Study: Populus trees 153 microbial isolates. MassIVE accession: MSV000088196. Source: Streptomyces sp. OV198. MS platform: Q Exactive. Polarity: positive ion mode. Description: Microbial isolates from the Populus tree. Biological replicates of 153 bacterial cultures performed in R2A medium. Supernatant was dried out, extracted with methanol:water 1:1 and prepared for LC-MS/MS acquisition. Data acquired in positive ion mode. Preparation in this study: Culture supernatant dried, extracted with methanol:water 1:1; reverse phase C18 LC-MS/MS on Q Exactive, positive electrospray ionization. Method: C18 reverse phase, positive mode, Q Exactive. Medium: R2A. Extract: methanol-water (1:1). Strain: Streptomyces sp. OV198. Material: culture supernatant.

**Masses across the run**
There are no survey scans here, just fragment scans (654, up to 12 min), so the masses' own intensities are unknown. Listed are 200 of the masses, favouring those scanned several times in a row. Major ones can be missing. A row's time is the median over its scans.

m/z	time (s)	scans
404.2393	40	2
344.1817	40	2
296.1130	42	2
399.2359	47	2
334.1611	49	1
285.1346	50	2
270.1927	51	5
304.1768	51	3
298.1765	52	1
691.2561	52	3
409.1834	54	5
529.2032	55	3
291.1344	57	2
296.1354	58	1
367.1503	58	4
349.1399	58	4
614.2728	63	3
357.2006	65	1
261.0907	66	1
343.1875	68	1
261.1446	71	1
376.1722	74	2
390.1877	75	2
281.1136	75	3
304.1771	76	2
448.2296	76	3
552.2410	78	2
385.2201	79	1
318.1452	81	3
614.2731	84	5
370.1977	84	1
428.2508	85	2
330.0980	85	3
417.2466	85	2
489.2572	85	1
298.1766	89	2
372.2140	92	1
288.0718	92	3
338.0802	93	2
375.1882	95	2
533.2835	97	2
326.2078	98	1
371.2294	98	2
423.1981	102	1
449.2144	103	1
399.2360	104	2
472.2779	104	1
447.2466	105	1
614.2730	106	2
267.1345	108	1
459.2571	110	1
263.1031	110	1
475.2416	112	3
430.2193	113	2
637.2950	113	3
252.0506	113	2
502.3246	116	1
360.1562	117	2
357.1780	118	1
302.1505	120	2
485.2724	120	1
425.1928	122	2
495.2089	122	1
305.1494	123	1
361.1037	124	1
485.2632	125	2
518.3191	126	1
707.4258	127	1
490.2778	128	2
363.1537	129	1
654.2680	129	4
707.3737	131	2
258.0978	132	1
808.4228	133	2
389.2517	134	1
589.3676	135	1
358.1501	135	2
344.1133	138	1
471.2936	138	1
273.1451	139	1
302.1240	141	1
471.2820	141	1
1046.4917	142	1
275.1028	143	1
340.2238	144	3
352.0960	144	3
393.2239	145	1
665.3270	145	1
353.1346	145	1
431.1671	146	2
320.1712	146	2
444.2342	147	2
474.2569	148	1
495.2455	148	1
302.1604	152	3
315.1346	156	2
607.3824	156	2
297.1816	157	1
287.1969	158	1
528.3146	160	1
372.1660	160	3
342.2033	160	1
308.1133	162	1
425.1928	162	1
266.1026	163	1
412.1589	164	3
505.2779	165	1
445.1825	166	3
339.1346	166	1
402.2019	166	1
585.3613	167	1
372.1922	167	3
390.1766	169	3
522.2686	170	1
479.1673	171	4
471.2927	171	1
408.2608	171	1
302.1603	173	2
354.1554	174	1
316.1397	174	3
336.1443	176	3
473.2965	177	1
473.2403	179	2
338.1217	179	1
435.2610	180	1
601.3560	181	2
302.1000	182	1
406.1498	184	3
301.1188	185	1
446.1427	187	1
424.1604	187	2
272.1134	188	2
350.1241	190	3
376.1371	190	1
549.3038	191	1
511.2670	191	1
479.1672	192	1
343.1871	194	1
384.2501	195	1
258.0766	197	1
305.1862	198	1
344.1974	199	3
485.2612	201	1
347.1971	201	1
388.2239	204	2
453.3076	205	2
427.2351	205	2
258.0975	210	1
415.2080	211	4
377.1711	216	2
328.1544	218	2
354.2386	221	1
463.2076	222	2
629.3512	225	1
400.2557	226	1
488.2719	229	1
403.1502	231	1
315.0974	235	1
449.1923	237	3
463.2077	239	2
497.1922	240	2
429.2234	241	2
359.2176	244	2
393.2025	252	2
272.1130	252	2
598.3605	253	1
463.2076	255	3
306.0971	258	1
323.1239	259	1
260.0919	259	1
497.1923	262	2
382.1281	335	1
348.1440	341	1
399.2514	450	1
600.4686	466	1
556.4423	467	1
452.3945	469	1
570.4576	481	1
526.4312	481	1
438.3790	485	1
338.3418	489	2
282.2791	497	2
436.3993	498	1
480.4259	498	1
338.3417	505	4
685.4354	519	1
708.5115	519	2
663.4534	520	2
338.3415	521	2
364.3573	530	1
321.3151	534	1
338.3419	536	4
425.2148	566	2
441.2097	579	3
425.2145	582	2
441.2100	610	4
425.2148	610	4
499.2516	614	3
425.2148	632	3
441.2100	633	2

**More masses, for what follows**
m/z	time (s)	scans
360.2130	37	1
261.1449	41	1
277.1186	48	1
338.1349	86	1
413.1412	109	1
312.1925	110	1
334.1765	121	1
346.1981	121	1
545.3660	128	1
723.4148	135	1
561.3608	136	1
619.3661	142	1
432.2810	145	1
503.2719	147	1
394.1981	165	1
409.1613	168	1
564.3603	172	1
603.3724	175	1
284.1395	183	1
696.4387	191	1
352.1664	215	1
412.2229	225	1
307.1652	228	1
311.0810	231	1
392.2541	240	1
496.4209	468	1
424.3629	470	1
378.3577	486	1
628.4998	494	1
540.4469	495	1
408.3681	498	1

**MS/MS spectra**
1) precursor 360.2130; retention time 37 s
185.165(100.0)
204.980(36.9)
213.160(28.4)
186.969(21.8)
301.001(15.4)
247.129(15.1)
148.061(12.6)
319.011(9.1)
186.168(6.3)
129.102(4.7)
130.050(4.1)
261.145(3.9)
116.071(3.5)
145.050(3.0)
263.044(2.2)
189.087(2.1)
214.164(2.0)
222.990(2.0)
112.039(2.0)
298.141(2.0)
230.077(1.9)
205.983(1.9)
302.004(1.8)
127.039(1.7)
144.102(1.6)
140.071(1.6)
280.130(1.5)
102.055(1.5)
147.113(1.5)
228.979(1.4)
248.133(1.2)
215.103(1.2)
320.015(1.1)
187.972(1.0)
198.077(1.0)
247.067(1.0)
[M+H]+ of C16H29N3O6; a weak lead is Val-Leu-Glu, CC(C)CC(NC(=O)C(N)C(C)C)C(=O)NC(CCC(=O)O)C(=O)O or something close to it. (p = 0.50).
Peak formulas, by exact mass: 247.129 C10H19N2O5+ (loss of C6H11NO); 213.160 C11H21N2O2+ (loss of C5H9NO4); 185.165 C10H21N2O+ (loss of C6H9NO5); 148.061 C5H10NO4+; 130.050 C5H8NO3+; 129.102 C6H13N2O+

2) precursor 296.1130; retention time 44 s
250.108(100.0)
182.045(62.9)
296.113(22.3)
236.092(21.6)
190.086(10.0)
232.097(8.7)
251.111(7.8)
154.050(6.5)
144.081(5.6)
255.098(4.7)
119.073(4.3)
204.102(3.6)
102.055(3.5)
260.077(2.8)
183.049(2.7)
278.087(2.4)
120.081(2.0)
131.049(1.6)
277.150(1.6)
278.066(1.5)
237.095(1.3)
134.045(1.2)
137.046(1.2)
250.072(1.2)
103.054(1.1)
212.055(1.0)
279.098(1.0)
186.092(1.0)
[M+H]+ of C14H17NO6; best candidate, uncertain: 2-[[(1R)-1-carboxy-2-phenylethyl]amino]pentanedioic acid, O=C(O)CCC(NC(Cc1ccccc1)C(=O)O)C(=O)O. (p = 0.56). Likely class: Carboxylic acids and derivatives.
Peak formulas, by exact mass: 296.113 C14H18NO6+ precursor; 250.108 C13H16NO4+ (loss of CH2O2); 236.092 C12H14NO4+ (loss of C2H4O2); 232.097 C13H14NO3+ (loss of CH2O2 + H2O); 190.086 C11H12NO2+ (loss of C3H6O4); 182.045 C8H8NO4+ (loss of C6H10O2); 154.050 C7H8NO3+ (loss of C7H10O3); 144.081 C10H10N+ (loss of C4H8O6)
Chance of each structure for C14H17NO6 [M+H]+: 2-[[(1R)-1-carboxy-2-phenylethyl]amino]pentanedioic acid, O=C(O)CCC(NC(Cc1ccccc1)C(=O)O)C(=O)O 56%; 2-[(1-carboxy-3-phenylpropyl)amino]butanedioic acid, O=C(O)CC(NC(CCc1ccccc1)C(=O)O)C(=O)O 4%; none of these 40%

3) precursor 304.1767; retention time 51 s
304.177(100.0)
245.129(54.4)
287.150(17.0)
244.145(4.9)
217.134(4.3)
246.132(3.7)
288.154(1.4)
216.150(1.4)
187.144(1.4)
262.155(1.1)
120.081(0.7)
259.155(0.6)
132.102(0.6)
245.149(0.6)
[M+H]+ of C15H21N5O2; probably N=C(N)NCCCC1NC(=O)C(Cc2ccccc2)NC1=O or a near isomer. (p = 0.74). Likely class: Carboxylic acids and derivatives.
Peak formulas, by exact mass: 304.177 C15H22N5O2+ precursor; 287.150 C15H19N4O2+ (loss of NH3); 245.129 C14H17N2O2+ (loss of CH5N3); 244.145 C14H18N3O+ (loss of CH4N2O); 217.134 C13H17N2O+ (loss of C2H5N3O)

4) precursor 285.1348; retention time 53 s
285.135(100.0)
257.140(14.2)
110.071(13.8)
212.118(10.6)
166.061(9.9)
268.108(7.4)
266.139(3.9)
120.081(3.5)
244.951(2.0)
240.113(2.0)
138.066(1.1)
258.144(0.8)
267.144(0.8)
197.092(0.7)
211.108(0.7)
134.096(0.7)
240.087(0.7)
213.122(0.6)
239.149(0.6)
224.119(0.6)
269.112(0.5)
[M+H]+ of C15H16N4O2; a weak lead is CYCLO(-HIS-PHE), O=C1NC(Cc2cnc[nH]2)C(=O)NC1Cc1ccccc1 or something close to it. (p = 0.64). Likely class: Carboxylic acids and derivatives.
Peak formulas, by exact mass: 285.135 C15H17N4O2+ precursor; 268.108 C15H14N3O2+ (loss of NH3); 257.140 C14H17N4O+ (loss of CO); 240.113 C14H14N3O+ (loss of CH3NO); 212.118 C13H14N3+ (loss of C2H3NO2); 166.061 C7H8N3O2+ (loss of C8H9N); 138.066 C6H8N3O+ (loss of C9H9NO); 134.096 C9H12N+ (loss of C6H5N3O2); 110.071 C5H8N3+ (loss of C10H9NO2)

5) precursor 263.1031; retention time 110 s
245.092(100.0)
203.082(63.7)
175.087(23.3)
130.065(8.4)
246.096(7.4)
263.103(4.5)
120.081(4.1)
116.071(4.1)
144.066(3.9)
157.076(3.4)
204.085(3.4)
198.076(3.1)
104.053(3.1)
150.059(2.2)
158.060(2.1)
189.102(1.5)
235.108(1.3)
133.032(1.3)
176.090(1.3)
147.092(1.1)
[M+H]+ of C13H14N2O4; a weak lead is O=C(O)CC1NC(=O)C(Cc2ccccc2)NC1=O or something close to it. (p = 0.65). Likely class: Carboxylic acids and derivatives.
Peak formulas, by exact mass: 263.103 C13H15N2O4+ precursor; 245.092 C13H13N2O3+ (loss of H2O); 203.082 C11H11N2O2+ (loss of C2H4O2); 175.087 C10H11N2O+ (loss of C3H4O3); 130.065 C9H8N+ (loss of C4H7NO4); 116.071 C5H10NO2+ (loss of C8H5NO2)

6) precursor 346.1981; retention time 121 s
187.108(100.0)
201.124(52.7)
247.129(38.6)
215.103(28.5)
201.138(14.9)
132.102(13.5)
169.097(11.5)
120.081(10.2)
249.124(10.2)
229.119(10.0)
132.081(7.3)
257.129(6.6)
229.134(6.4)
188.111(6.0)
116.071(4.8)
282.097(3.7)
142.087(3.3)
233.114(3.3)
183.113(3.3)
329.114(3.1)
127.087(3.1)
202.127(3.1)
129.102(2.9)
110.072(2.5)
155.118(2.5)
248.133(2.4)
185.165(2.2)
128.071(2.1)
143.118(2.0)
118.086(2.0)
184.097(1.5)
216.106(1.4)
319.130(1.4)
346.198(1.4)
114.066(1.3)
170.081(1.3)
[M+H]+ of C15H27N3O6; a weak lead is Ile-Asp-Val, CCC(C)C(N)C(=O)NC(CC(=O)O)C(=O)NC(C(=O)O)C(C)C or something close to it. (p = 0.51). Likely class: Polypeptides.
Peak formulas, by exact mass: 346.198 C15H28N3O6+ precursor; 257.129 C15H17N2O2+; 249.124 C13H17N2O3+; 247.129 C10H19N2O5+ (loss of C5H9NO); 229.134 C14H17N2O+; 229.119 C10H17N2O4+ (loss of C5H11NO2); 215.103 C9H15N2O4+ (loss of C6H13NO2); 201.138 C13H17N2+; 201.124 C9H17N2O3+ (loss of C6H11NO3); 187.108 C8H15N2O3+ (loss of C7H13NO3); 169.097 C8H13N2O2+ (loss of C7H15NO4); 132.102 C6H14NO2+; 132.081 C9H10N+; 116.071 C5H10NO2+

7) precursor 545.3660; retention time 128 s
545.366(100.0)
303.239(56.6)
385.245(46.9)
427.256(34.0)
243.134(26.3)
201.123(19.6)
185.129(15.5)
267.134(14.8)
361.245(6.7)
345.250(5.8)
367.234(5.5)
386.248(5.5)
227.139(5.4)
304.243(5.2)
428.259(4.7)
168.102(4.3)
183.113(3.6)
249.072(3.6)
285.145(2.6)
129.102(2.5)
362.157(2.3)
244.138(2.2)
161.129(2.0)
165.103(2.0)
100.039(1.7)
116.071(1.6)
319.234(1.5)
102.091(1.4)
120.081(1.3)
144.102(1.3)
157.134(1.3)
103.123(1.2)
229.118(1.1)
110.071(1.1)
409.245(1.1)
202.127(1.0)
[M+H]+ of C25H48N6O7; a weak lead is CC(=O)N(O)CCCCCNC(=O)CCC(=O)NCCCCCNC(=O)CCC(=O)N(O)CCCCCN or something close to it. (p = 0.52).
Peak formulas, by exact mass: 545.366 C25H49N6O7+ precursor; 427.256 C20H35N4O6+ (loss of C5H14N2O); 385.245 C18H33N4O5+ (loss of C7H16N2O2); 367.234 C18H31N4O4+ (loss of C7H18N2O3); 361.245 C16H33N4O5+ (loss of C9H16N2O2); 345.250 C16H33N4O4+; 303.239 C14H31N4O3+; 267.134 C13H19N2O4+; 249.072 C8H13N2O7+; 243.134 C11H19N2O4+; 227.139 C11H19N2O3+; 201.123 C9H17N2O3+; 185.129 C9H17N2O2+; 183.113 C9H15N2O2+; 168.102 C9H14NO2+; 129.102 C6H13N2O+
Chance of each structure for C25H48N6O7 [M+H]+: CC(=O)N(O)CCCCCNC(=O)CCC(=O)NCCCCCNC(=O)CCC(=O)N(O)CCCCCN 28%; CC(=O)N(O)CCCCCNC(=O)CCC(=O)N(O)CCCCCNC(=O)CCC(=O)NCCCCCN 12%; none of these 60%

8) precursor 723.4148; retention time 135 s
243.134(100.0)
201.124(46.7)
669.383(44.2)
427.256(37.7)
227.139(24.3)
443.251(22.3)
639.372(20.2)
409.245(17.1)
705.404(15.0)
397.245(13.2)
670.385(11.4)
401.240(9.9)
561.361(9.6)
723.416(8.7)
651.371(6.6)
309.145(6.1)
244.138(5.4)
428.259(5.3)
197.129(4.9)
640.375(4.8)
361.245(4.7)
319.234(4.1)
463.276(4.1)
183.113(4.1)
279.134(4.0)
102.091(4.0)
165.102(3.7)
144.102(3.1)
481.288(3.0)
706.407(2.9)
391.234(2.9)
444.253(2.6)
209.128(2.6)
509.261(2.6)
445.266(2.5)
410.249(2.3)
[M+H]+ of C31H58N6O13; a weak lead is CC(=O)N(O)CCCCCNC(=O)CCC(=O)N(O)CCCCCNC(=O)CCC(=O)N(O)CCCCCNCC1(O)OC(CO)C(O)C1O or something close to it. (p = 0.52). Likely class: Organooxygen compounds.
Peak formulas, by exact mass: 723.416 C31H59N6O13+ precursor; 705.404 C31H57N6O12+ (loss of H2O); 669.383 C31H53N6O10+ (loss of 3 H2O); 561.361 C25H49N6O8+ (loss of C6H10O5); 463.276 C20H39N4O8+; 361.245 C16H33N4O5+; 319.234 C14H31N4O4+; 243.134 C11H19N2O4+; 227.139 C11H19N2O3+; 201.124 C9H17N2O3+; 197.129 C10H17N2O2+; 183.113 C9H15N2O2+; 102.091 C5H12NO+
Chance of each structure for C31H58N6O13 [M+H]+: CC(=O)N(O)CCCCCNC(=O)CCC(=O)N(O)CCCCCNC(=O)CCC(=O)N(O)CCCCCNCC1(O)OC(CO)C(O)C1O 39%; none of these 61%

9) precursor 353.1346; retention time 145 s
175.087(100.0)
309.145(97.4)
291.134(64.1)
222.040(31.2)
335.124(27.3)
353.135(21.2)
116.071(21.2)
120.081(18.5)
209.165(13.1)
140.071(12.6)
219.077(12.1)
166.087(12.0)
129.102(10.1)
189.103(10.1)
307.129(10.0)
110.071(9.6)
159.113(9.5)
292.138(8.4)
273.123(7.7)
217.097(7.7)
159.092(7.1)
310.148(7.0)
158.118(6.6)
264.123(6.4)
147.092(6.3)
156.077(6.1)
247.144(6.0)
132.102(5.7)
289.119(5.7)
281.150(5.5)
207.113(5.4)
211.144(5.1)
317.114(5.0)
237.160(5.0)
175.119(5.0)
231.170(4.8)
[M+H]+ of C16H20N2O7; best candidate, uncertain: Cc1cc2nc(C(=O)O)c(=O)n(CC(O)C(O)C(O)CO)c2cc1C. (p = 0.66). Likely class: Diazanaphthalenes.
Peak formulas, by exact mass: 353.135 C16H21N2O7+ precursor; 335.124 C16H19N2O6+ (loss of H2O); 317.114 C16H17N2O5+ (loss of 2 H2O); 309.145 C15H21N2O5+ (loss of CO2); 307.129 C15H19N2O5+ (loss of CH2O2); 291.134 C15H19N2O4+ (loss of CH2O3); 289.119 C15H17N2O4+ (loss of CH2O2 + H2O); 281.150 C14H21N2O4+ (loss of C2O3); 273.123 C15H17N2O3+ (loss of CH4O4); 264.123 C14H18NO4+ (loss of C2H3NO3); 247.144 C14H19N2O2+ (loss of C2H2O5); 237.160 C13H21N2O2+ (loss of C3O5); 222.040 C10H8NO5+ (loss of C6H13NO2); 219.077 C11H11N2O3+ (loss of C5H10O4); 217.097 C12H13N2O2+ (loss of C4H8O5); 207.113 C11H15N2O2+ (loss of C5H6O5); 189.103 C11H13N2O+ (loss of C5H8O6); 175.087 C10H11N2O+ (loss of C6H10O6); 166.087 C9H12NO2+ (loss of C7H9NO5); 159.113 C7H15N2O2+ (loss of C9H6O5); 159.092 C10H11N2+ (loss of C6H10O7); 158.118 C8H16NO2+ (loss of C8H5NO5); 147.092 C9H11N2+; 140.071 C7H10NO2+; 132.102 C6H14NO2+; 129.102 C6H13N2O+; 116.071 C5H10NO2+
Chance of each structure for C16H20N2O7 [M+H]+: Cc1cc2nc(C(=O)O)c(=O)n(CC(O)C(O)C(O)CO)c2cc1C 66%; none of these 34%

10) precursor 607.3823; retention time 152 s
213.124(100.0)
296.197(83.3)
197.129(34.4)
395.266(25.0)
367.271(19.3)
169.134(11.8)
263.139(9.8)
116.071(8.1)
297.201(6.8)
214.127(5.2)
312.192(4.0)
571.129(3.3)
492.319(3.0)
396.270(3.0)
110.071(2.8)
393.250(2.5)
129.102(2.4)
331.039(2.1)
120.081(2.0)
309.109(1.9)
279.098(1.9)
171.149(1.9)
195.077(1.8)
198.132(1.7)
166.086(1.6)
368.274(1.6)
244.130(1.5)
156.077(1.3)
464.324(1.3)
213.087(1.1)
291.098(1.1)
[M+H]+ of C30H50N6O7; a weak lead is CC(C)C(NC(=O)C1CCCN1)C(=O)NC(C(=O)NC(C(=O)N1CCCC1C(=O)N1CCCC1C(=O)O)C(C)C)C(C)C or something close to it. (p = 0.65). Likely class: Polypeptides.
Peak formulas, by exact mass: 395.266 C20H35N4O4+; 312.192 C15H26N3O4+; 296.197 C15H26N3O3+; 263.139 C14H19N2O3+; 213.124 C10H17N2O3+; 197.129 C10H17N2O2+; 169.134 C9H17N2O+; 116.071 C5H10NO2+

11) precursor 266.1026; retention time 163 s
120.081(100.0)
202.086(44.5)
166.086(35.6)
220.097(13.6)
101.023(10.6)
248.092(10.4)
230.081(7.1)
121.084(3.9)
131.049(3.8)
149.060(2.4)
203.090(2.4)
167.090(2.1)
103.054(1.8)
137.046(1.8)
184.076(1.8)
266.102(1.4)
[M+H]+ of C13H15NO5, probably N-succinyl-phenylalanine, O=C(O)CCC(=O)NC(Cc1ccccc1)C(=O)O. (p = 0.74). Likely class: Carboxylic acids and derivatives.
Peak formulas, by exact mass: 266.102 C13H16NO5+ precursor; 248.092 C13H14NO4+ (loss of H2O); 230.081 C13H12NO3+ (loss of 2 H2O); 220.097 C12H14NO3+ (loss of CH2O2); 202.086 C12H12NO2+ (loss of CH2O2 + H2O); 166.086 C9H12NO2+ from *NC(Cc1ccccc1)C(=O)O; 101.023 C4H5O3+ from *C(=O)CCC(=O)O
Chance of each structure for C13H15NO5 [M+H]+: N-succinyl-phenylalanine, O=C(O)CCC(=O)NC(Cc1ccccc1)C(=O)O 74%; none of these 26%

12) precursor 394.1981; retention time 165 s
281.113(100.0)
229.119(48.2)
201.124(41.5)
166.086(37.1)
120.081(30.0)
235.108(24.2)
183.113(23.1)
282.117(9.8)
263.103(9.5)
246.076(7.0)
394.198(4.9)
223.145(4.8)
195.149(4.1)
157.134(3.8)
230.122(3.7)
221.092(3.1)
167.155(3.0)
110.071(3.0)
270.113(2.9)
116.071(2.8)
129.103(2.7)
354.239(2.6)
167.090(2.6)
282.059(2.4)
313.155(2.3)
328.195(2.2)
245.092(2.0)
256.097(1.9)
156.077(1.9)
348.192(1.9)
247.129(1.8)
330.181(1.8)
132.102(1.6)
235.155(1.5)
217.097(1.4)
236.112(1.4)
[M+H]+ of C19H27N3O6; a weak lead is Leu-Asp-Phe, CC(C)CC(N)C(=O)NC(CC(=O)O)C(=O)NC(Cc1ccccc1)C(=O)O or something close to it. (p = 0.51).
Peak formulas, by exact mass: 394.198 C19H28N3O6+ precursor; 281.113 C13H17N2O5+ (loss of C6H11NO); 263.103 C13H15N2O4+ (loss of C6H13NO2); 246.076 C13H12NO4+ (loss of C6H16N2O2); 235.108 C12H15N2O3+ (loss of C7H13NO3); 229.119 C10H17N2O4+ (loss of C9H11NO2); 223.145 C12H19N2O2+ (loss of C7H9NO4); 201.124 C9H17N2O3+ (loss of C10H11NO3); 195.149 C11H19N2O+ (loss of C8H9NO5); 183.113 C9H15N2O2+; 166.086 C9H12NO2+

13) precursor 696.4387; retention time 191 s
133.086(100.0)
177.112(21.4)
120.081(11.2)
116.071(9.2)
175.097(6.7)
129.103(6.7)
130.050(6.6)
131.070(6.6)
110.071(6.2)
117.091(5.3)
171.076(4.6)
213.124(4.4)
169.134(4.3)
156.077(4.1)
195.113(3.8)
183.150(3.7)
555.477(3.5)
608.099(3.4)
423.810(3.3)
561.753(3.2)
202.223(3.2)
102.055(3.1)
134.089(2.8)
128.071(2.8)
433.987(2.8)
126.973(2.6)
[M+NH4]+ of C30H62O16; best candidate, uncertain: HO-PEG15-OH, OCCOCCOCCOCCOCCOCCOCCOCCOCCOCCOCCOCCOCCOCCOCCO. (p = 0.55).
Peak formulas, by exact mass: 177.112 C8H17O4+; 175.097 C8H15O4+; 133.086 C6H13O3+; 131.070 C6H11O3+; 117.091 C6H13O2+
Chance of each structure for C30H62O16 [M+NH4]+: HO-PEG15-OH, OCCOCCOCCOCCOCCOCCOCCOCCOCCOCCOCCOCCOCCOCCOCCO 55%; none of these 45%

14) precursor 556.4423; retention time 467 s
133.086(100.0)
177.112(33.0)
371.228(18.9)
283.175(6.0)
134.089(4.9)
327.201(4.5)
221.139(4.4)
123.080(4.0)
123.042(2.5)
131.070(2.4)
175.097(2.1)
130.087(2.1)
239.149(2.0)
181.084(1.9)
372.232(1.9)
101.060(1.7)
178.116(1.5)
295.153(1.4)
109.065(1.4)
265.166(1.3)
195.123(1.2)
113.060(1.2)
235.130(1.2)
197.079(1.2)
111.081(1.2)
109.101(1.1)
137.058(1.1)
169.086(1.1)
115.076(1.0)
[M+NH4]+ of C28H58O9; a weak lead is Octaethylene glycol monododecyl ether, CCCCCCCCCCCCOCCOCCOCCOCCOCCOCCOCCOCCO or something close to it. (p = 0.68).
Peak formulas, by exact mass: 371.228 C16H35O9+ (loss of C12H27N); 327.201 C14H31O8+; 283.175 C12H27O7+; 221.139 C10H21O5+; 177.112 C8H17O4+; 133.086 C6H13O3+; 123.080 C8H11O+

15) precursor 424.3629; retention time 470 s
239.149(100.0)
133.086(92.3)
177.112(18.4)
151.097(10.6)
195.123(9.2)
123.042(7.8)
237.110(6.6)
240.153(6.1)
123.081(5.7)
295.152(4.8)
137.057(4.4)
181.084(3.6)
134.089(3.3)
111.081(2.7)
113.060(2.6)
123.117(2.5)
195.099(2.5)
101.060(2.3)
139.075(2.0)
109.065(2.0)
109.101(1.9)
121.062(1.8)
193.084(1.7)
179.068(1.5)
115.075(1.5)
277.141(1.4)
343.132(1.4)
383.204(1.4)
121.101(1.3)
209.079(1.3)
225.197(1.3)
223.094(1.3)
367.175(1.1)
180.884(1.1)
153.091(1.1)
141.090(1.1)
[M+NH4]+ of C22H46O6; probably Laureth-5, CCCCCCCCCCCCOCCOCCOCCOCCOCCO or a near isomer. (p = 0.79). Likely class: Organooxygen compounds.
Peak formulas, by exact mass: 239.149 C10H23O6+ (loss of C12H27N); 195.123 C8H19O5+; 151.097 C6H15O4+; 123.081 C8H11O+
Chance of each structure for C22H46O6 [M+NH4]+: Laureth-5, CCCCCCCCCCCCOCCOCCOCCOCCOCCO 44%; CCCCCCCCCCC(C)OCCOCCOCCOCCOCCO 17%; CCCCCCCCCC(CC)OCCOCCOCCOCCOCCO 4%; CCCCCCCC(CCCC)OCCOCCOCCOCCOCCO 3%; none of these 32%

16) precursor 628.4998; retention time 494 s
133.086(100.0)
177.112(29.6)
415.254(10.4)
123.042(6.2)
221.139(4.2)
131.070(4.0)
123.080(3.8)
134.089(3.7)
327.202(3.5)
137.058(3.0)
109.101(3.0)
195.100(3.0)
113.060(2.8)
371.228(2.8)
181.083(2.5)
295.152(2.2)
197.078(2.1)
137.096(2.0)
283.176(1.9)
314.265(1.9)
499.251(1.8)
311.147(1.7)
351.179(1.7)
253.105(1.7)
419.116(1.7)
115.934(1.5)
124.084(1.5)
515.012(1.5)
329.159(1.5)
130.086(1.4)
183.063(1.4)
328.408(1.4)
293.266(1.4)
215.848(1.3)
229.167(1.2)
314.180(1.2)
[M+NH4]+ of C32H66O10; a weak lead is CCCCCCCCCCCCCCOCCOCCOCCOCCOCCOCCOCCOCCOCCO or something close to it. (p = 0.51).
Peak formulas, by exact mass: 415.254 C18H39O10+; 221.139 C10H21O5+; 177.112 C8H17O4+; 133.086 C6H13O3+; 131.070 C6H11O3+

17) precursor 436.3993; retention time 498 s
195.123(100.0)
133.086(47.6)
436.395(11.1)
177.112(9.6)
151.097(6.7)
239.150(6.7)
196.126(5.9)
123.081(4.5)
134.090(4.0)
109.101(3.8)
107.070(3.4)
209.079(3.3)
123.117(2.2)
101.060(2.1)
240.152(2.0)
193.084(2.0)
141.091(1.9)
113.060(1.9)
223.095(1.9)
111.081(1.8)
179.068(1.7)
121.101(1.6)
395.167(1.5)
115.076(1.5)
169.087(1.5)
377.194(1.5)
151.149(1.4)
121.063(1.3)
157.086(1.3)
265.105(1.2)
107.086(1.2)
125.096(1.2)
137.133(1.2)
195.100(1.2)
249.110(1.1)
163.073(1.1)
[M+NH4]+ of C24H50O5; a weak lead is 2-[2-[2-(2-hexadecoxyethoxy)ethoxy]ethoxy]ethanol, CCCCCCCCCCCCCCCCOCCOCCOCCOCCO or something close to it. (p = 0.68). Likely class: Organooxygen compounds.
Peak formulas, by exact mass: 195.123 C8H19O5+; 151.097 C6H15O4+; 123.081 C8H11O+

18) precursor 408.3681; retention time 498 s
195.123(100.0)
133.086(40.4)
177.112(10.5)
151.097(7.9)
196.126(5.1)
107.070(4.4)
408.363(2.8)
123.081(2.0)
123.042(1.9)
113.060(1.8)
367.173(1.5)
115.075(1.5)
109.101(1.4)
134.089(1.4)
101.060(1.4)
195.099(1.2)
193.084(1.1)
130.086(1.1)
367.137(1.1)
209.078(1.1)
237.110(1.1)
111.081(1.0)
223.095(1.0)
[M+NH4]+ of C22H46O5; a weak lead is 2-[2-[2-(2-tetradecoxyethoxy)ethoxy]ethoxy]ethanol, CCCCCCCCCCCCCCOCCOCCOCCOCCO or something close to it. (p = 0.69). Likely class: Organooxygen compounds.
Peak formulas, by exact mass: 195.123 C8H19O5+; 151.097 C6H15O4+; 107.070 C4H11O3+

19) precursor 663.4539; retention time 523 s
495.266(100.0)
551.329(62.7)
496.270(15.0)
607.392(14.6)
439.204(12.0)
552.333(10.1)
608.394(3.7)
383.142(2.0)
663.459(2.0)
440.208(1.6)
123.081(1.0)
[M+H]+, C42H63O4P, CC(C)(C)c1ccc(OP(=O)(Oc2ccc(C(C)(C)C)cc2C(C)(C)C)Oc2ccc(C(C)(C)C)cc2C(C)(C)C)c(C(C)(C)C)c1, Tris(2,4-di-tert-butylphenyl)phosphate [level 2].
Peak formulas, by exact mass: 663.459 C42H64O4P+ precursor; 607.392 C38H56O4P+ (loss of C4H8); 551.329 C34H48O4P+ (loss of C8H16); 495.266 C30H40O4P+ (loss of C12H24); 439.204 C26H32O4P+; 383.142 C22H24O4P+

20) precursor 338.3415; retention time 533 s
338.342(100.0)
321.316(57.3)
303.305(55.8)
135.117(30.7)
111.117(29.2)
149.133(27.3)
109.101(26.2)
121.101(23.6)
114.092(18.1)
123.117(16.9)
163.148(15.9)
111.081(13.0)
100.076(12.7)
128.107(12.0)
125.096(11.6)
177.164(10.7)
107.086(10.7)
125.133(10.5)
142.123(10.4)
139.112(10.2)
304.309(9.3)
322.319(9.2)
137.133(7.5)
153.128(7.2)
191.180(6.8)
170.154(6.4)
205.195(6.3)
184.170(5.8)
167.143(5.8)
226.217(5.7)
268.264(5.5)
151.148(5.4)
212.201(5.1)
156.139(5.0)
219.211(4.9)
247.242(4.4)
C22H43NO, seen as [M+H]+: FA 22:1 amide. Class: fatty acid amide.
Peak formulas, by exact mass: 338.342 C22H44NO+ precursor; 321.316 C22H41O+ (loss of NH3); 303.305 C22H39+ (loss of H2O + NH3); 268.264 C17H34NO+ (loss of C5H10); 226.217 C14H28NO+ (loss of C8H16); 212.201 C13H26NO+ (loss of C9H18); 184.170 C11H22NO+ (loss of C11H22); 177.164 C13H21+; 170.154 C10H20NO+ (loss of C12H24); 167.143 C11H19O+ (loss of C11H25N); 163.148 C12H19+; 156.139 C9H18NO+ (loss of C13H26); 153.128 C10H17O+ (loss of C12H27N); 151.148 C11H19+ (loss of C11H25NO); 149.133 C11H17+; 142.123 C8H16NO+ (loss of C14H28); 139.112 C9H15O+ (loss of C13H29N); 137.133 C10H17+; 135.117 C10H15+; 128.107 C7H14NO+; 125.133 C9H17+; 123.117 C9H15+; 121.101 C9H13+; 114.092 C6H12NO+; 111.117 C8H15+; 109.101 C8H13+

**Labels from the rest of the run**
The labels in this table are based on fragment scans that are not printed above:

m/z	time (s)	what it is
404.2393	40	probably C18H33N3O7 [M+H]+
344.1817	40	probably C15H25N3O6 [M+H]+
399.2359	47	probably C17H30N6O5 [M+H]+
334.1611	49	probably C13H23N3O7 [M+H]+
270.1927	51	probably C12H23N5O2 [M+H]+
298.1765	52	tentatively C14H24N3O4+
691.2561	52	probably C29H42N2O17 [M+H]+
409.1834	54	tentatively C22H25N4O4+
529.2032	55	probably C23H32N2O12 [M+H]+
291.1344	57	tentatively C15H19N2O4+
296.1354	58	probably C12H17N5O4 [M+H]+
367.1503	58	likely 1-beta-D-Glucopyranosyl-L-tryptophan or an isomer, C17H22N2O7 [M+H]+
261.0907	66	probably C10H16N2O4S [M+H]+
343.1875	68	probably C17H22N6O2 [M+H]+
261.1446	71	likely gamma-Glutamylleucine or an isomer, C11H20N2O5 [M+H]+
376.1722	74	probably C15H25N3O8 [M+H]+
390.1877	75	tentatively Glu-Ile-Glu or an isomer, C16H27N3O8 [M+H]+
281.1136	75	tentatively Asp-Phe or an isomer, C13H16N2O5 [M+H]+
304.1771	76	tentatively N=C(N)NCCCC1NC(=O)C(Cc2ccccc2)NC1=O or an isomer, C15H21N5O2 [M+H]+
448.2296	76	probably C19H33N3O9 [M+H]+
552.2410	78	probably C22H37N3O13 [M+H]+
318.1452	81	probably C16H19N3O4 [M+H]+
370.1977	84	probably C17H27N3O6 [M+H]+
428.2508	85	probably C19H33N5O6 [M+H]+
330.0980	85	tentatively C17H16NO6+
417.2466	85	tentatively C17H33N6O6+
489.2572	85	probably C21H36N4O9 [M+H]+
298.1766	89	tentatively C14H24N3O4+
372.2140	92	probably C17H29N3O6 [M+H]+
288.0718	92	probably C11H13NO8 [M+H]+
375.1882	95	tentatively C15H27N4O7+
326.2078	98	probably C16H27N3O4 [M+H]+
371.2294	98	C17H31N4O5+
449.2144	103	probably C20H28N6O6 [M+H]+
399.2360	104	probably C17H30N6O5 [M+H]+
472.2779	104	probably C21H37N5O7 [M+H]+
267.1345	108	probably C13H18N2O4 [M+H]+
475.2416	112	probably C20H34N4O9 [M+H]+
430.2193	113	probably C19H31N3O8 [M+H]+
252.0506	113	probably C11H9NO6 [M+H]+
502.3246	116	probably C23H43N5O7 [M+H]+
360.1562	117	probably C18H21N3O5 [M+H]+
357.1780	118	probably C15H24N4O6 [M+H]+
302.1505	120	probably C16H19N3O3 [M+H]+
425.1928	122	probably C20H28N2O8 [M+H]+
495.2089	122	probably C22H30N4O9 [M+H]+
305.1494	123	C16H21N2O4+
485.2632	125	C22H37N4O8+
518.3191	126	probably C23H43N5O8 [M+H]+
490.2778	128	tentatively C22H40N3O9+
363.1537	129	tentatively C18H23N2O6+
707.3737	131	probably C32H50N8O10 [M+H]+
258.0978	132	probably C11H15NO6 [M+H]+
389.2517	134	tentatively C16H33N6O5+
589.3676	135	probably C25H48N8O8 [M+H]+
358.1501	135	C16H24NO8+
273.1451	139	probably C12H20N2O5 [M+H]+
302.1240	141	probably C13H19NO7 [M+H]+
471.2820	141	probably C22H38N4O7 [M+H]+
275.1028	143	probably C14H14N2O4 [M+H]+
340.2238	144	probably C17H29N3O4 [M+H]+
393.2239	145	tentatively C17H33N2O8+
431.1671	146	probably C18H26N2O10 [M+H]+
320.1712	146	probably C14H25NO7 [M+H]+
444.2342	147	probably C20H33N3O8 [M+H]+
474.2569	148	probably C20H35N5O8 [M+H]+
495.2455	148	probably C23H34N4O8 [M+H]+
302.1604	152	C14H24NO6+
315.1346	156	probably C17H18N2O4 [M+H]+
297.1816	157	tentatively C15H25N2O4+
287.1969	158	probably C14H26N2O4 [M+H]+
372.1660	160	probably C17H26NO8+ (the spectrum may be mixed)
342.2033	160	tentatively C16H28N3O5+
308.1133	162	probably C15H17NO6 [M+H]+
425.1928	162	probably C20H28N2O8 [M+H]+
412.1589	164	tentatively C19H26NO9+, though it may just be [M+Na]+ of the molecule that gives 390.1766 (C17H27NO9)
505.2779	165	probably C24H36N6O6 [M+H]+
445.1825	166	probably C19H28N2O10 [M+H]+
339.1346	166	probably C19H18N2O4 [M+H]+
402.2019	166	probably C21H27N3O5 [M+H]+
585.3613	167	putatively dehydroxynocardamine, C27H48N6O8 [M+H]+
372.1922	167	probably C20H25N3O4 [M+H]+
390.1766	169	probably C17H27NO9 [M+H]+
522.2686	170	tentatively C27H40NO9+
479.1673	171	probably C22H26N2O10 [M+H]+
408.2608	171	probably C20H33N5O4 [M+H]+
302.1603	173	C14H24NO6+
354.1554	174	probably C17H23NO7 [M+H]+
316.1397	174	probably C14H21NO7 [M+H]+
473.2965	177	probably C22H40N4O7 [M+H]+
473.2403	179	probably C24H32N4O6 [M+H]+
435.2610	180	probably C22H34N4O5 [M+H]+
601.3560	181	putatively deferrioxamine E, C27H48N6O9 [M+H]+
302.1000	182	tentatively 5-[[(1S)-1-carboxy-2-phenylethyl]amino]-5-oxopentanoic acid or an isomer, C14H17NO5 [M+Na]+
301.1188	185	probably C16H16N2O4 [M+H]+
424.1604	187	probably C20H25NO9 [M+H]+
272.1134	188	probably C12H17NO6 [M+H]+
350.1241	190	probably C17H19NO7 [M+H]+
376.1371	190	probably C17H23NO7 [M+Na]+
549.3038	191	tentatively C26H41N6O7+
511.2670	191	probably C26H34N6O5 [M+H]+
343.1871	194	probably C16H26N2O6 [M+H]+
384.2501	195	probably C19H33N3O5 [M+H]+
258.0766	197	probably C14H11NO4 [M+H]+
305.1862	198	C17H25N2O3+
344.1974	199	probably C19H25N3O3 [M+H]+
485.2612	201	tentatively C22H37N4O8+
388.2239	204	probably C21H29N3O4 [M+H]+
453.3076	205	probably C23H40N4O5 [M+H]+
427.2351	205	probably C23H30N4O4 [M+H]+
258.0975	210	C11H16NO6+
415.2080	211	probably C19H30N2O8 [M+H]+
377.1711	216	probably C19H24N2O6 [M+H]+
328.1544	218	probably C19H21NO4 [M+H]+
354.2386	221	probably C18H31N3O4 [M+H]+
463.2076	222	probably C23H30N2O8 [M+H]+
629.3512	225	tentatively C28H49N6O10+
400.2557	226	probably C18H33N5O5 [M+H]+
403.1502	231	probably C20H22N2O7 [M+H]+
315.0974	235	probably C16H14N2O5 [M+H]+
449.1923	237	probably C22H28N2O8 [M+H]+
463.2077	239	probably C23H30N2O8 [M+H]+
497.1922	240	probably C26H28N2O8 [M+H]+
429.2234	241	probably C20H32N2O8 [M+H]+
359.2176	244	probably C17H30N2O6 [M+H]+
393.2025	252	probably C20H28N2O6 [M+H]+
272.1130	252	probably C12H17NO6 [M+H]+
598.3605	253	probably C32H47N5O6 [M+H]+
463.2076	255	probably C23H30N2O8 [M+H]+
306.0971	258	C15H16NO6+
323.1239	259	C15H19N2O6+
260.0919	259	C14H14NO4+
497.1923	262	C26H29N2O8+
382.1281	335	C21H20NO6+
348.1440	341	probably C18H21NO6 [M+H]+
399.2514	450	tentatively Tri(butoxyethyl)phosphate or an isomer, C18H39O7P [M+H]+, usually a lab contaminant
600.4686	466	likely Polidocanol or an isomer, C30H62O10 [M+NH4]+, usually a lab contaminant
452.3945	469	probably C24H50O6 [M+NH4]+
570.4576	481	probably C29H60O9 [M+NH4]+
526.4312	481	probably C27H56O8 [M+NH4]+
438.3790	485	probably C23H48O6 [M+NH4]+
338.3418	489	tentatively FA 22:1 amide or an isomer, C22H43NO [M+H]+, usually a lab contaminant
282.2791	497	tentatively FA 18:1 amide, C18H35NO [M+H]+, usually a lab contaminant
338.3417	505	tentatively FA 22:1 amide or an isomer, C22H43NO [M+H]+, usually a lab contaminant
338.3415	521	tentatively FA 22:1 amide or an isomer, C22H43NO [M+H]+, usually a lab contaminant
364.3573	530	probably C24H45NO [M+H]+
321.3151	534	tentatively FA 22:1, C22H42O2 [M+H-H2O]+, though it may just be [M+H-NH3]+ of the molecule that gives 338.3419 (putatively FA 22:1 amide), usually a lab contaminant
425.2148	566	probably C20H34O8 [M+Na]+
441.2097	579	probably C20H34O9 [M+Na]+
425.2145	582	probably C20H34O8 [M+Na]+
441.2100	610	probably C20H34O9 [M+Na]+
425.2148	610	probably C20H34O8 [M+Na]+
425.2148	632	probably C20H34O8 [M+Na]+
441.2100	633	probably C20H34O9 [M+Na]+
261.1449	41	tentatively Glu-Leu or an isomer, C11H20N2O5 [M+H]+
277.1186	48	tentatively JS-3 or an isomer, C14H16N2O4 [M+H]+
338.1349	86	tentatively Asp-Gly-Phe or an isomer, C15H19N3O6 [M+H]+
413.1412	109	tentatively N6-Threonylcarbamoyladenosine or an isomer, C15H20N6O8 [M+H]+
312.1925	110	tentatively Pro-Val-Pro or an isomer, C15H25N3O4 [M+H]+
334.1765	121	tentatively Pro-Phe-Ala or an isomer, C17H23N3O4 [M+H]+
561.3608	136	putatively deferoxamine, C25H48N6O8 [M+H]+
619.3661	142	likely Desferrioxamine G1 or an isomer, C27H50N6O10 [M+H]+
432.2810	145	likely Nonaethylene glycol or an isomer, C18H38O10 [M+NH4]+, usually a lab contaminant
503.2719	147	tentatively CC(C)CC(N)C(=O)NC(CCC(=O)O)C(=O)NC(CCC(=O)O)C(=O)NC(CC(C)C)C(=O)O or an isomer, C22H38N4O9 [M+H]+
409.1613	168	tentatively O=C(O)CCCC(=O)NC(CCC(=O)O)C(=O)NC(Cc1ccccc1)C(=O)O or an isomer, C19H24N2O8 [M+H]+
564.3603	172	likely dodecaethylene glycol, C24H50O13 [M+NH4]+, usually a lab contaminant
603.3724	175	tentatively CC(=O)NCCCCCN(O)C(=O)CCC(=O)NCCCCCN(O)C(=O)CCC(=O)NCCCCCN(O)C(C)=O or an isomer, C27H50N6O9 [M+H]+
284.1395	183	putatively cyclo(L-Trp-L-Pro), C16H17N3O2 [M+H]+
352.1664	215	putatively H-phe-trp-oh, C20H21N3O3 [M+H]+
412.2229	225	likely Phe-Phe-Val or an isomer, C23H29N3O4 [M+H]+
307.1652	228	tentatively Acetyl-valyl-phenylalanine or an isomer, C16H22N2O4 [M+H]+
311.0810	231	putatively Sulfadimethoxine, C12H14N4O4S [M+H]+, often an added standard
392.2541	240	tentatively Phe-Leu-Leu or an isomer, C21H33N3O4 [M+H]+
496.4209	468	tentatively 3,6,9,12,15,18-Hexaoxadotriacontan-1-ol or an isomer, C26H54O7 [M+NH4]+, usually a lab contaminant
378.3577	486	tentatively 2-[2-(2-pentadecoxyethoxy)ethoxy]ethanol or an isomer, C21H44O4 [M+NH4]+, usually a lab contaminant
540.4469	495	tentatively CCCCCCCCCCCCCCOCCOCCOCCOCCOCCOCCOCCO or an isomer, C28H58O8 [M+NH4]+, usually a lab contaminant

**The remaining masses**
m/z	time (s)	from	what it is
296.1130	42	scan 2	tentatively 2-[[(1R)-1-carboxy-2-phenylethyl]amino]pentanedioic acid, C14H17NO6 [M+H]+
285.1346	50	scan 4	tentatively CYCLO(-HIS-PHE) or an isomer, C15H16N4O2 [M+H]+
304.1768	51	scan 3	likely N=C(N)NCCCC1NC(=O)C(Cc2ccccc2)NC1=O or an isomer, C15H21N5O2 [M+H]+
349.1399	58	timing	probably [M+H-H2O]+ of the molecule that gives 367.1503 (likely 1-beta-D-Glucopyranosyl-L-tryptophan or an isomer)
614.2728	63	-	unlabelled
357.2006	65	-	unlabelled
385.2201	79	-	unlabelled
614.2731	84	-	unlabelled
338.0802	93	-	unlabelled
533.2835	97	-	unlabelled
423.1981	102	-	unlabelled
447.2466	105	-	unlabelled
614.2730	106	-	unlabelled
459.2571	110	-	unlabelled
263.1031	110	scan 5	tentatively O=C(O)CC1NC(=O)C(Cc2ccccc2)NC1=O or an isomer, C13H14N2O4 [M+H]+
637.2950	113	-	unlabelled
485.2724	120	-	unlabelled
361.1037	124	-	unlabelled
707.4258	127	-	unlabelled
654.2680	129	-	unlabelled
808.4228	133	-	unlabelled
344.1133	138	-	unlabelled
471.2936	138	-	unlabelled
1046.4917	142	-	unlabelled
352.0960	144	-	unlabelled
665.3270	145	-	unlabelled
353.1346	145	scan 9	tentatively Cc1cc2nc(C(=O)O)c(=O)n(CC(O)C(O)C(O)CO)c2cc1C, C16H20N2O7 [M+H]+
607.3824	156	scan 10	tentatively CC(C)C(NC(=O)C1CCCN1)C(=O)NC(C(=O)NC(C(=O)N1CCCC1C(=O)N1CCCC1C(=O)O)C(C)C)C(C)C or an isomer, C30H50N6O7 [M+H]+
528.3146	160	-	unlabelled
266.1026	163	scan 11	likely N-succinyl-phenylalanine, C13H15NO5 [M+H]+
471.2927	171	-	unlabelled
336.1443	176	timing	probably [M+H-H2O]+ of the molecule that gives 354.1554 (C17H23NO7)
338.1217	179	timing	probably [M+Na]+ of the molecule that gives 316.1397 (C14H21NO7)
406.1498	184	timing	probably [M+H-H2O]+ of the molecule that gives 424.1604 (C20H25NO9)
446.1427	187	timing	probably [M+Na]+ of the molecule that gives 424.1604 (C20H25NO9)
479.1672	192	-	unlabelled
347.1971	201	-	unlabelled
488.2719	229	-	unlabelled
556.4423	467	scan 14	tentatively Octaethylene glycol monododecyl ether or an isomer, C28H58O9 [M+NH4]+, usually a lab contaminant
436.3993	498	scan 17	tentatively 2-[2-[2-(2-hexadecoxyethoxy)ethoxy]ethoxy]ethanol or an isomer, C24H50O5 [M+NH4]+, usually a lab contaminant
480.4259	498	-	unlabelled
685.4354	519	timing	probably [M+Na]+ of the molecule that gives 663.4534 (putatively Tris(2,4-di-tert-butylphenyl)phosphate), usually a lab contaminant
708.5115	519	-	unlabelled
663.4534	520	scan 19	putatively Tris(2,4-di-tert-butylphenyl)phosphate, C42H63O4P [M+H]+, usually a lab contaminant
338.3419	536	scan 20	putatively FA 22:1 amide, C22H43NO [M+H]+, usually a lab contaminant
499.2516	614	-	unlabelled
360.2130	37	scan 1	tentatively Val-Leu-Glu or an isomer, C16H29N3O6 [M+H]+
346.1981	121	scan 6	tentatively Ile-Asp-Val or an isomer, C15H27N3O6 [M+H]+
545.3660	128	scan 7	tentatively CC(=O)N(O)CCCCCNC(=O)CCC(=O)NCCCCCNC(=O)CCC(=O)N(O)CCCCCN or an isomer, C25H48N6O7 [M+H]+
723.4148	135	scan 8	tentatively CC(=O)N(O)CCCCCNC(=O)CCC(=O)N(O)CCCCCNC(=O)CCC(=O)N(O)CCCCCNCC1(O)OC(CO)C(O)C1O or an isomer, C31H58N6O13 [M+H]+
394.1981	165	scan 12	tentatively Leu-Asp-Phe or an isomer, C19H27N3O6 [M+H]+
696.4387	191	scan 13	tentatively HO-PEG15-OH, C30H62O16 [M+NH4]+, usually a lab contaminant
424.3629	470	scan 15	likely Laureth-5 or an isomer, C22H46O6 [M+NH4]+, usually a lab contaminant
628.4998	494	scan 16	tentatively CCCCCCCCCCCCCCOCCOCCOCCOCCOCCOCCOCCOCCOCCO or an isomer, C32H66O10 [M+NH4]+, usually a lab contaminant
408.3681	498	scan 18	tentatively 2-[2-[2-(2-tetradecoxyethoxy)ethoxy]ethoxy]ethanol or an isomer, C22H46O5 [M+NH4]+, usually a lab contaminant

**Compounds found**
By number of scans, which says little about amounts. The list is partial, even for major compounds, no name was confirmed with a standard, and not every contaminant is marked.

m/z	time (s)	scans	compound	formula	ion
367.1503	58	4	likely 1-beta-D-Glucopyranosyl-L-tryptophan or an isomer	C17H22N2O7	[M+H]+
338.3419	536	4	putatively FA 22:1 amide, usually a lab contaminant	C22H43NO	[M+H]+
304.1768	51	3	likely N=C(N)NCCCC1NC(=O)C(Cc2ccccc2)NC1=O or an isomer	C15H21N5O2	[M+H]+
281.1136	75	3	tentatively Asp-Phe or an isomer	C13H16N2O5	[M+H]+
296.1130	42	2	tentatively 2-[[(1R)-1-carboxy-2-phenylethyl]amino]pentanedioic acid	C14H17NO6	[M+H]+
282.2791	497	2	tentatively FA 18:1 amide, usually a lab contaminant	C18H35NO	[M+H]+
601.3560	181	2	putatively deferrioxamine E	C27H48N6O9	[M+H]+
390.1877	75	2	tentatively Glu-Ile-Glu or an isomer	C16H27N3O8	[M+H]+
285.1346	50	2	tentatively CYCLO(-HIS-PHE) or an isomer	C15H16N4O2	[M+H]+
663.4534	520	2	putatively Tris(2,4-di-tert-butylphenyl)phosphate, usually a lab contaminant	C42H63O4P	[M+H]+
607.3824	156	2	tentatively CC(C)C(NC(=O)C1CCCN1)C(=O)NC(C(=O)NC(C(=O)N1CCCC1C(=O)N1CCCC1C(=O)O)C(C)C)C(C)C or an isomer	C30H50N6O7	[M+H]+
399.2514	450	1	tentatively Tri(butoxyethyl)phosphate or an isomer, usually a lab contaminant	C18H39O7P	[M+H]+
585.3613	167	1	putatively dehydroxynocardamine	C27H48N6O8	[M+H]+
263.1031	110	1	tentatively O=C(O)CC1NC(=O)C(Cc2ccccc2)NC1=O or an isomer	C13H14N2O4	[M+H]+
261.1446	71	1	likely gamma-Glutamylleucine or an isomer	C11H20N2O5	[M+H]+
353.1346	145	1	tentatively Cc1cc2nc(C(=O)O)c(=O)n(CC(O)C(O)C(O)CO)c2cc1C	C16H20N2O7	[M+H]+
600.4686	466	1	likely Polidocanol or an isomer, usually a lab contaminant	C30H62O10	[M+NH4]+
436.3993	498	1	tentatively 2-[2-[2-(2-hexadecoxyethoxy)ethoxy]ethoxy]ethanol or an isomer, usually a lab contaminant	C24H50O5	[M+NH4]+
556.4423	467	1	tentatively Octaethylene glycol monododecyl ether or an isomer, usually a lab contaminant	C28H58O9	[M+NH4]+
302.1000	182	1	tentatively 5-[[(1S)-1-carboxy-2-phenylethyl]amino]-5-oxopentanoic acid or an isomer	C14H17NO5	[M+Na]+
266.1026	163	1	likely N-succinyl-phenylalanine	C13H15NO5	[M+H]+
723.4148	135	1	tentatively CC(=O)N(O)CCCCCNC(=O)CCC(=O)N(O)CCCCCNC(=O)CCC(=O)N(O)CCCCCNCC1(O)OC(CO)C(O)C1O or an isomer	C31H58N6O13	[M+H]+
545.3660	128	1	tentatively CC(=O)N(O)CCCCCNC(=O)CCC(=O)NCCCCCNC(=O)CCC(=O)N(O)CCCCCN or an isomer	C25H48N6O7	[M+H]+
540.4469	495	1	tentatively CCCCCCCCCCCCCCOCCOCCOCCOCCOCCOCCOCCO or an isomer, usually a lab contaminant	C28H58O8	[M+NH4]+
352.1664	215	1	putatively H-phe-trp-oh	C20H21N3O3	[M+H]+
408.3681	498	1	tentatively 2-[2-[2-(2-tetradecoxyethoxy)ethoxy]ethoxy]ethanol or an isomer, usually a lab contaminant	C22H46O5	[M+NH4]+
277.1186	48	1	tentatively JS-3 or an isomer	C14H16N2O4	[M+H]+
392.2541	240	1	tentatively Phe-Leu-Leu or an isomer	C21H33N3O4	[M+H]+
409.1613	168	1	tentatively O=C(O)CCCC(=O)NC(CCC(=O)O)C(=O)NC(Cc1ccccc1)C(=O)O or an isomer	C19H24N2O8	[M+H]+
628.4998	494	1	tentatively CCCCCCCCCCCCCCOCCOCCOCCOCCOCCOCCOCCOCCOCCO or an isomer, usually a lab contaminant	C32H66O10	[M+NH4]+
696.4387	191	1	tentatively HO-PEG15-OH, usually a lab contaminant	C30H62O16	[M+NH4]+
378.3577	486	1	tentatively 2-[2-(2-pentadecoxyethoxy)ethoxy]ethanol or an isomer, usually a lab contaminant	C21H44O4	[M+NH4]+
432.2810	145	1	likely Nonaethylene glycol or an isomer, usually a lab contaminant	C18H38O10	[M+NH4]+
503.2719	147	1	tentatively CC(C)CC(N)C(=O)NC(CCC(=O)O)C(=O)NC(CCC(=O)O)C(=O)NC(CC(C)C)C(=O)O or an isomer	C22H38N4O9	[M+H]+
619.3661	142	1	likely Desferrioxamine G1 or an isomer	C27H50N6O10	[M+H]+
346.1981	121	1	tentatively Ile-Asp-Val or an isomer	C15H27N3O6	[M+H]+
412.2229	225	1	likely Phe-Phe-Val or an isomer	C23H29N3O4	[M+H]+
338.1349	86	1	tentatively Asp-Gly-Phe or an isomer	C15H19N3O6	[M+H]+
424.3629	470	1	likely Laureth-5 or an isomer, usually a lab contaminant	C22H46O6	[M+NH4]+
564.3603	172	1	likely dodecaethylene glycol, usually a lab contaminant	C24H50O13	[M+NH4]+
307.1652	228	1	tentatively Acetyl-valyl-phenylalanine or an isomer	C16H22N2O4	[M+H]+
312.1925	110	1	tentatively Pro-Val-Pro or an isomer	C15H25N3O4	[M+H]+
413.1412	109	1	tentatively N6-Threonylcarbamoyladenosine or an isomer	C15H20N6O8	[M+H]+
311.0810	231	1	putatively Sulfadimethoxine, often an added standard	C12H14N4O4S	[M+H]+
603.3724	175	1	tentatively CC(=O)NCCCCCN(O)C(=O)CCC(=O)NCCCCCN(O)C(=O)CCC(=O)NCCCCCN(O)C(C)=O or an isomer	C27H50N6O9	[M+H]+
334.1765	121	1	tentatively Pro-Phe-Ala or an isomer	C17H23N3O4	[M+H]+
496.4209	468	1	tentatively 3,6,9,12,15,18-Hexaoxadotriacontan-1-ol or an isomer, usually a lab contaminant	C26H54O7	[M+NH4]+
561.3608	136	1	putatively deferoxamine	C25H48N6O8	[M+H]+
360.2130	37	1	tentatively Val-Leu-Glu or an isomer	C16H29N3O6	[M+H]+
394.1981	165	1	tentatively Leu-Asp-Phe or an isomer	C19H27N3O6	[M+H]+
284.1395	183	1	putatively cyclo(L-Trp-L-Pro)	C16H17N3O2	[M+H]+
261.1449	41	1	tentatively Glu-Leu or an isomer	C11H20N2O5	[M+H]+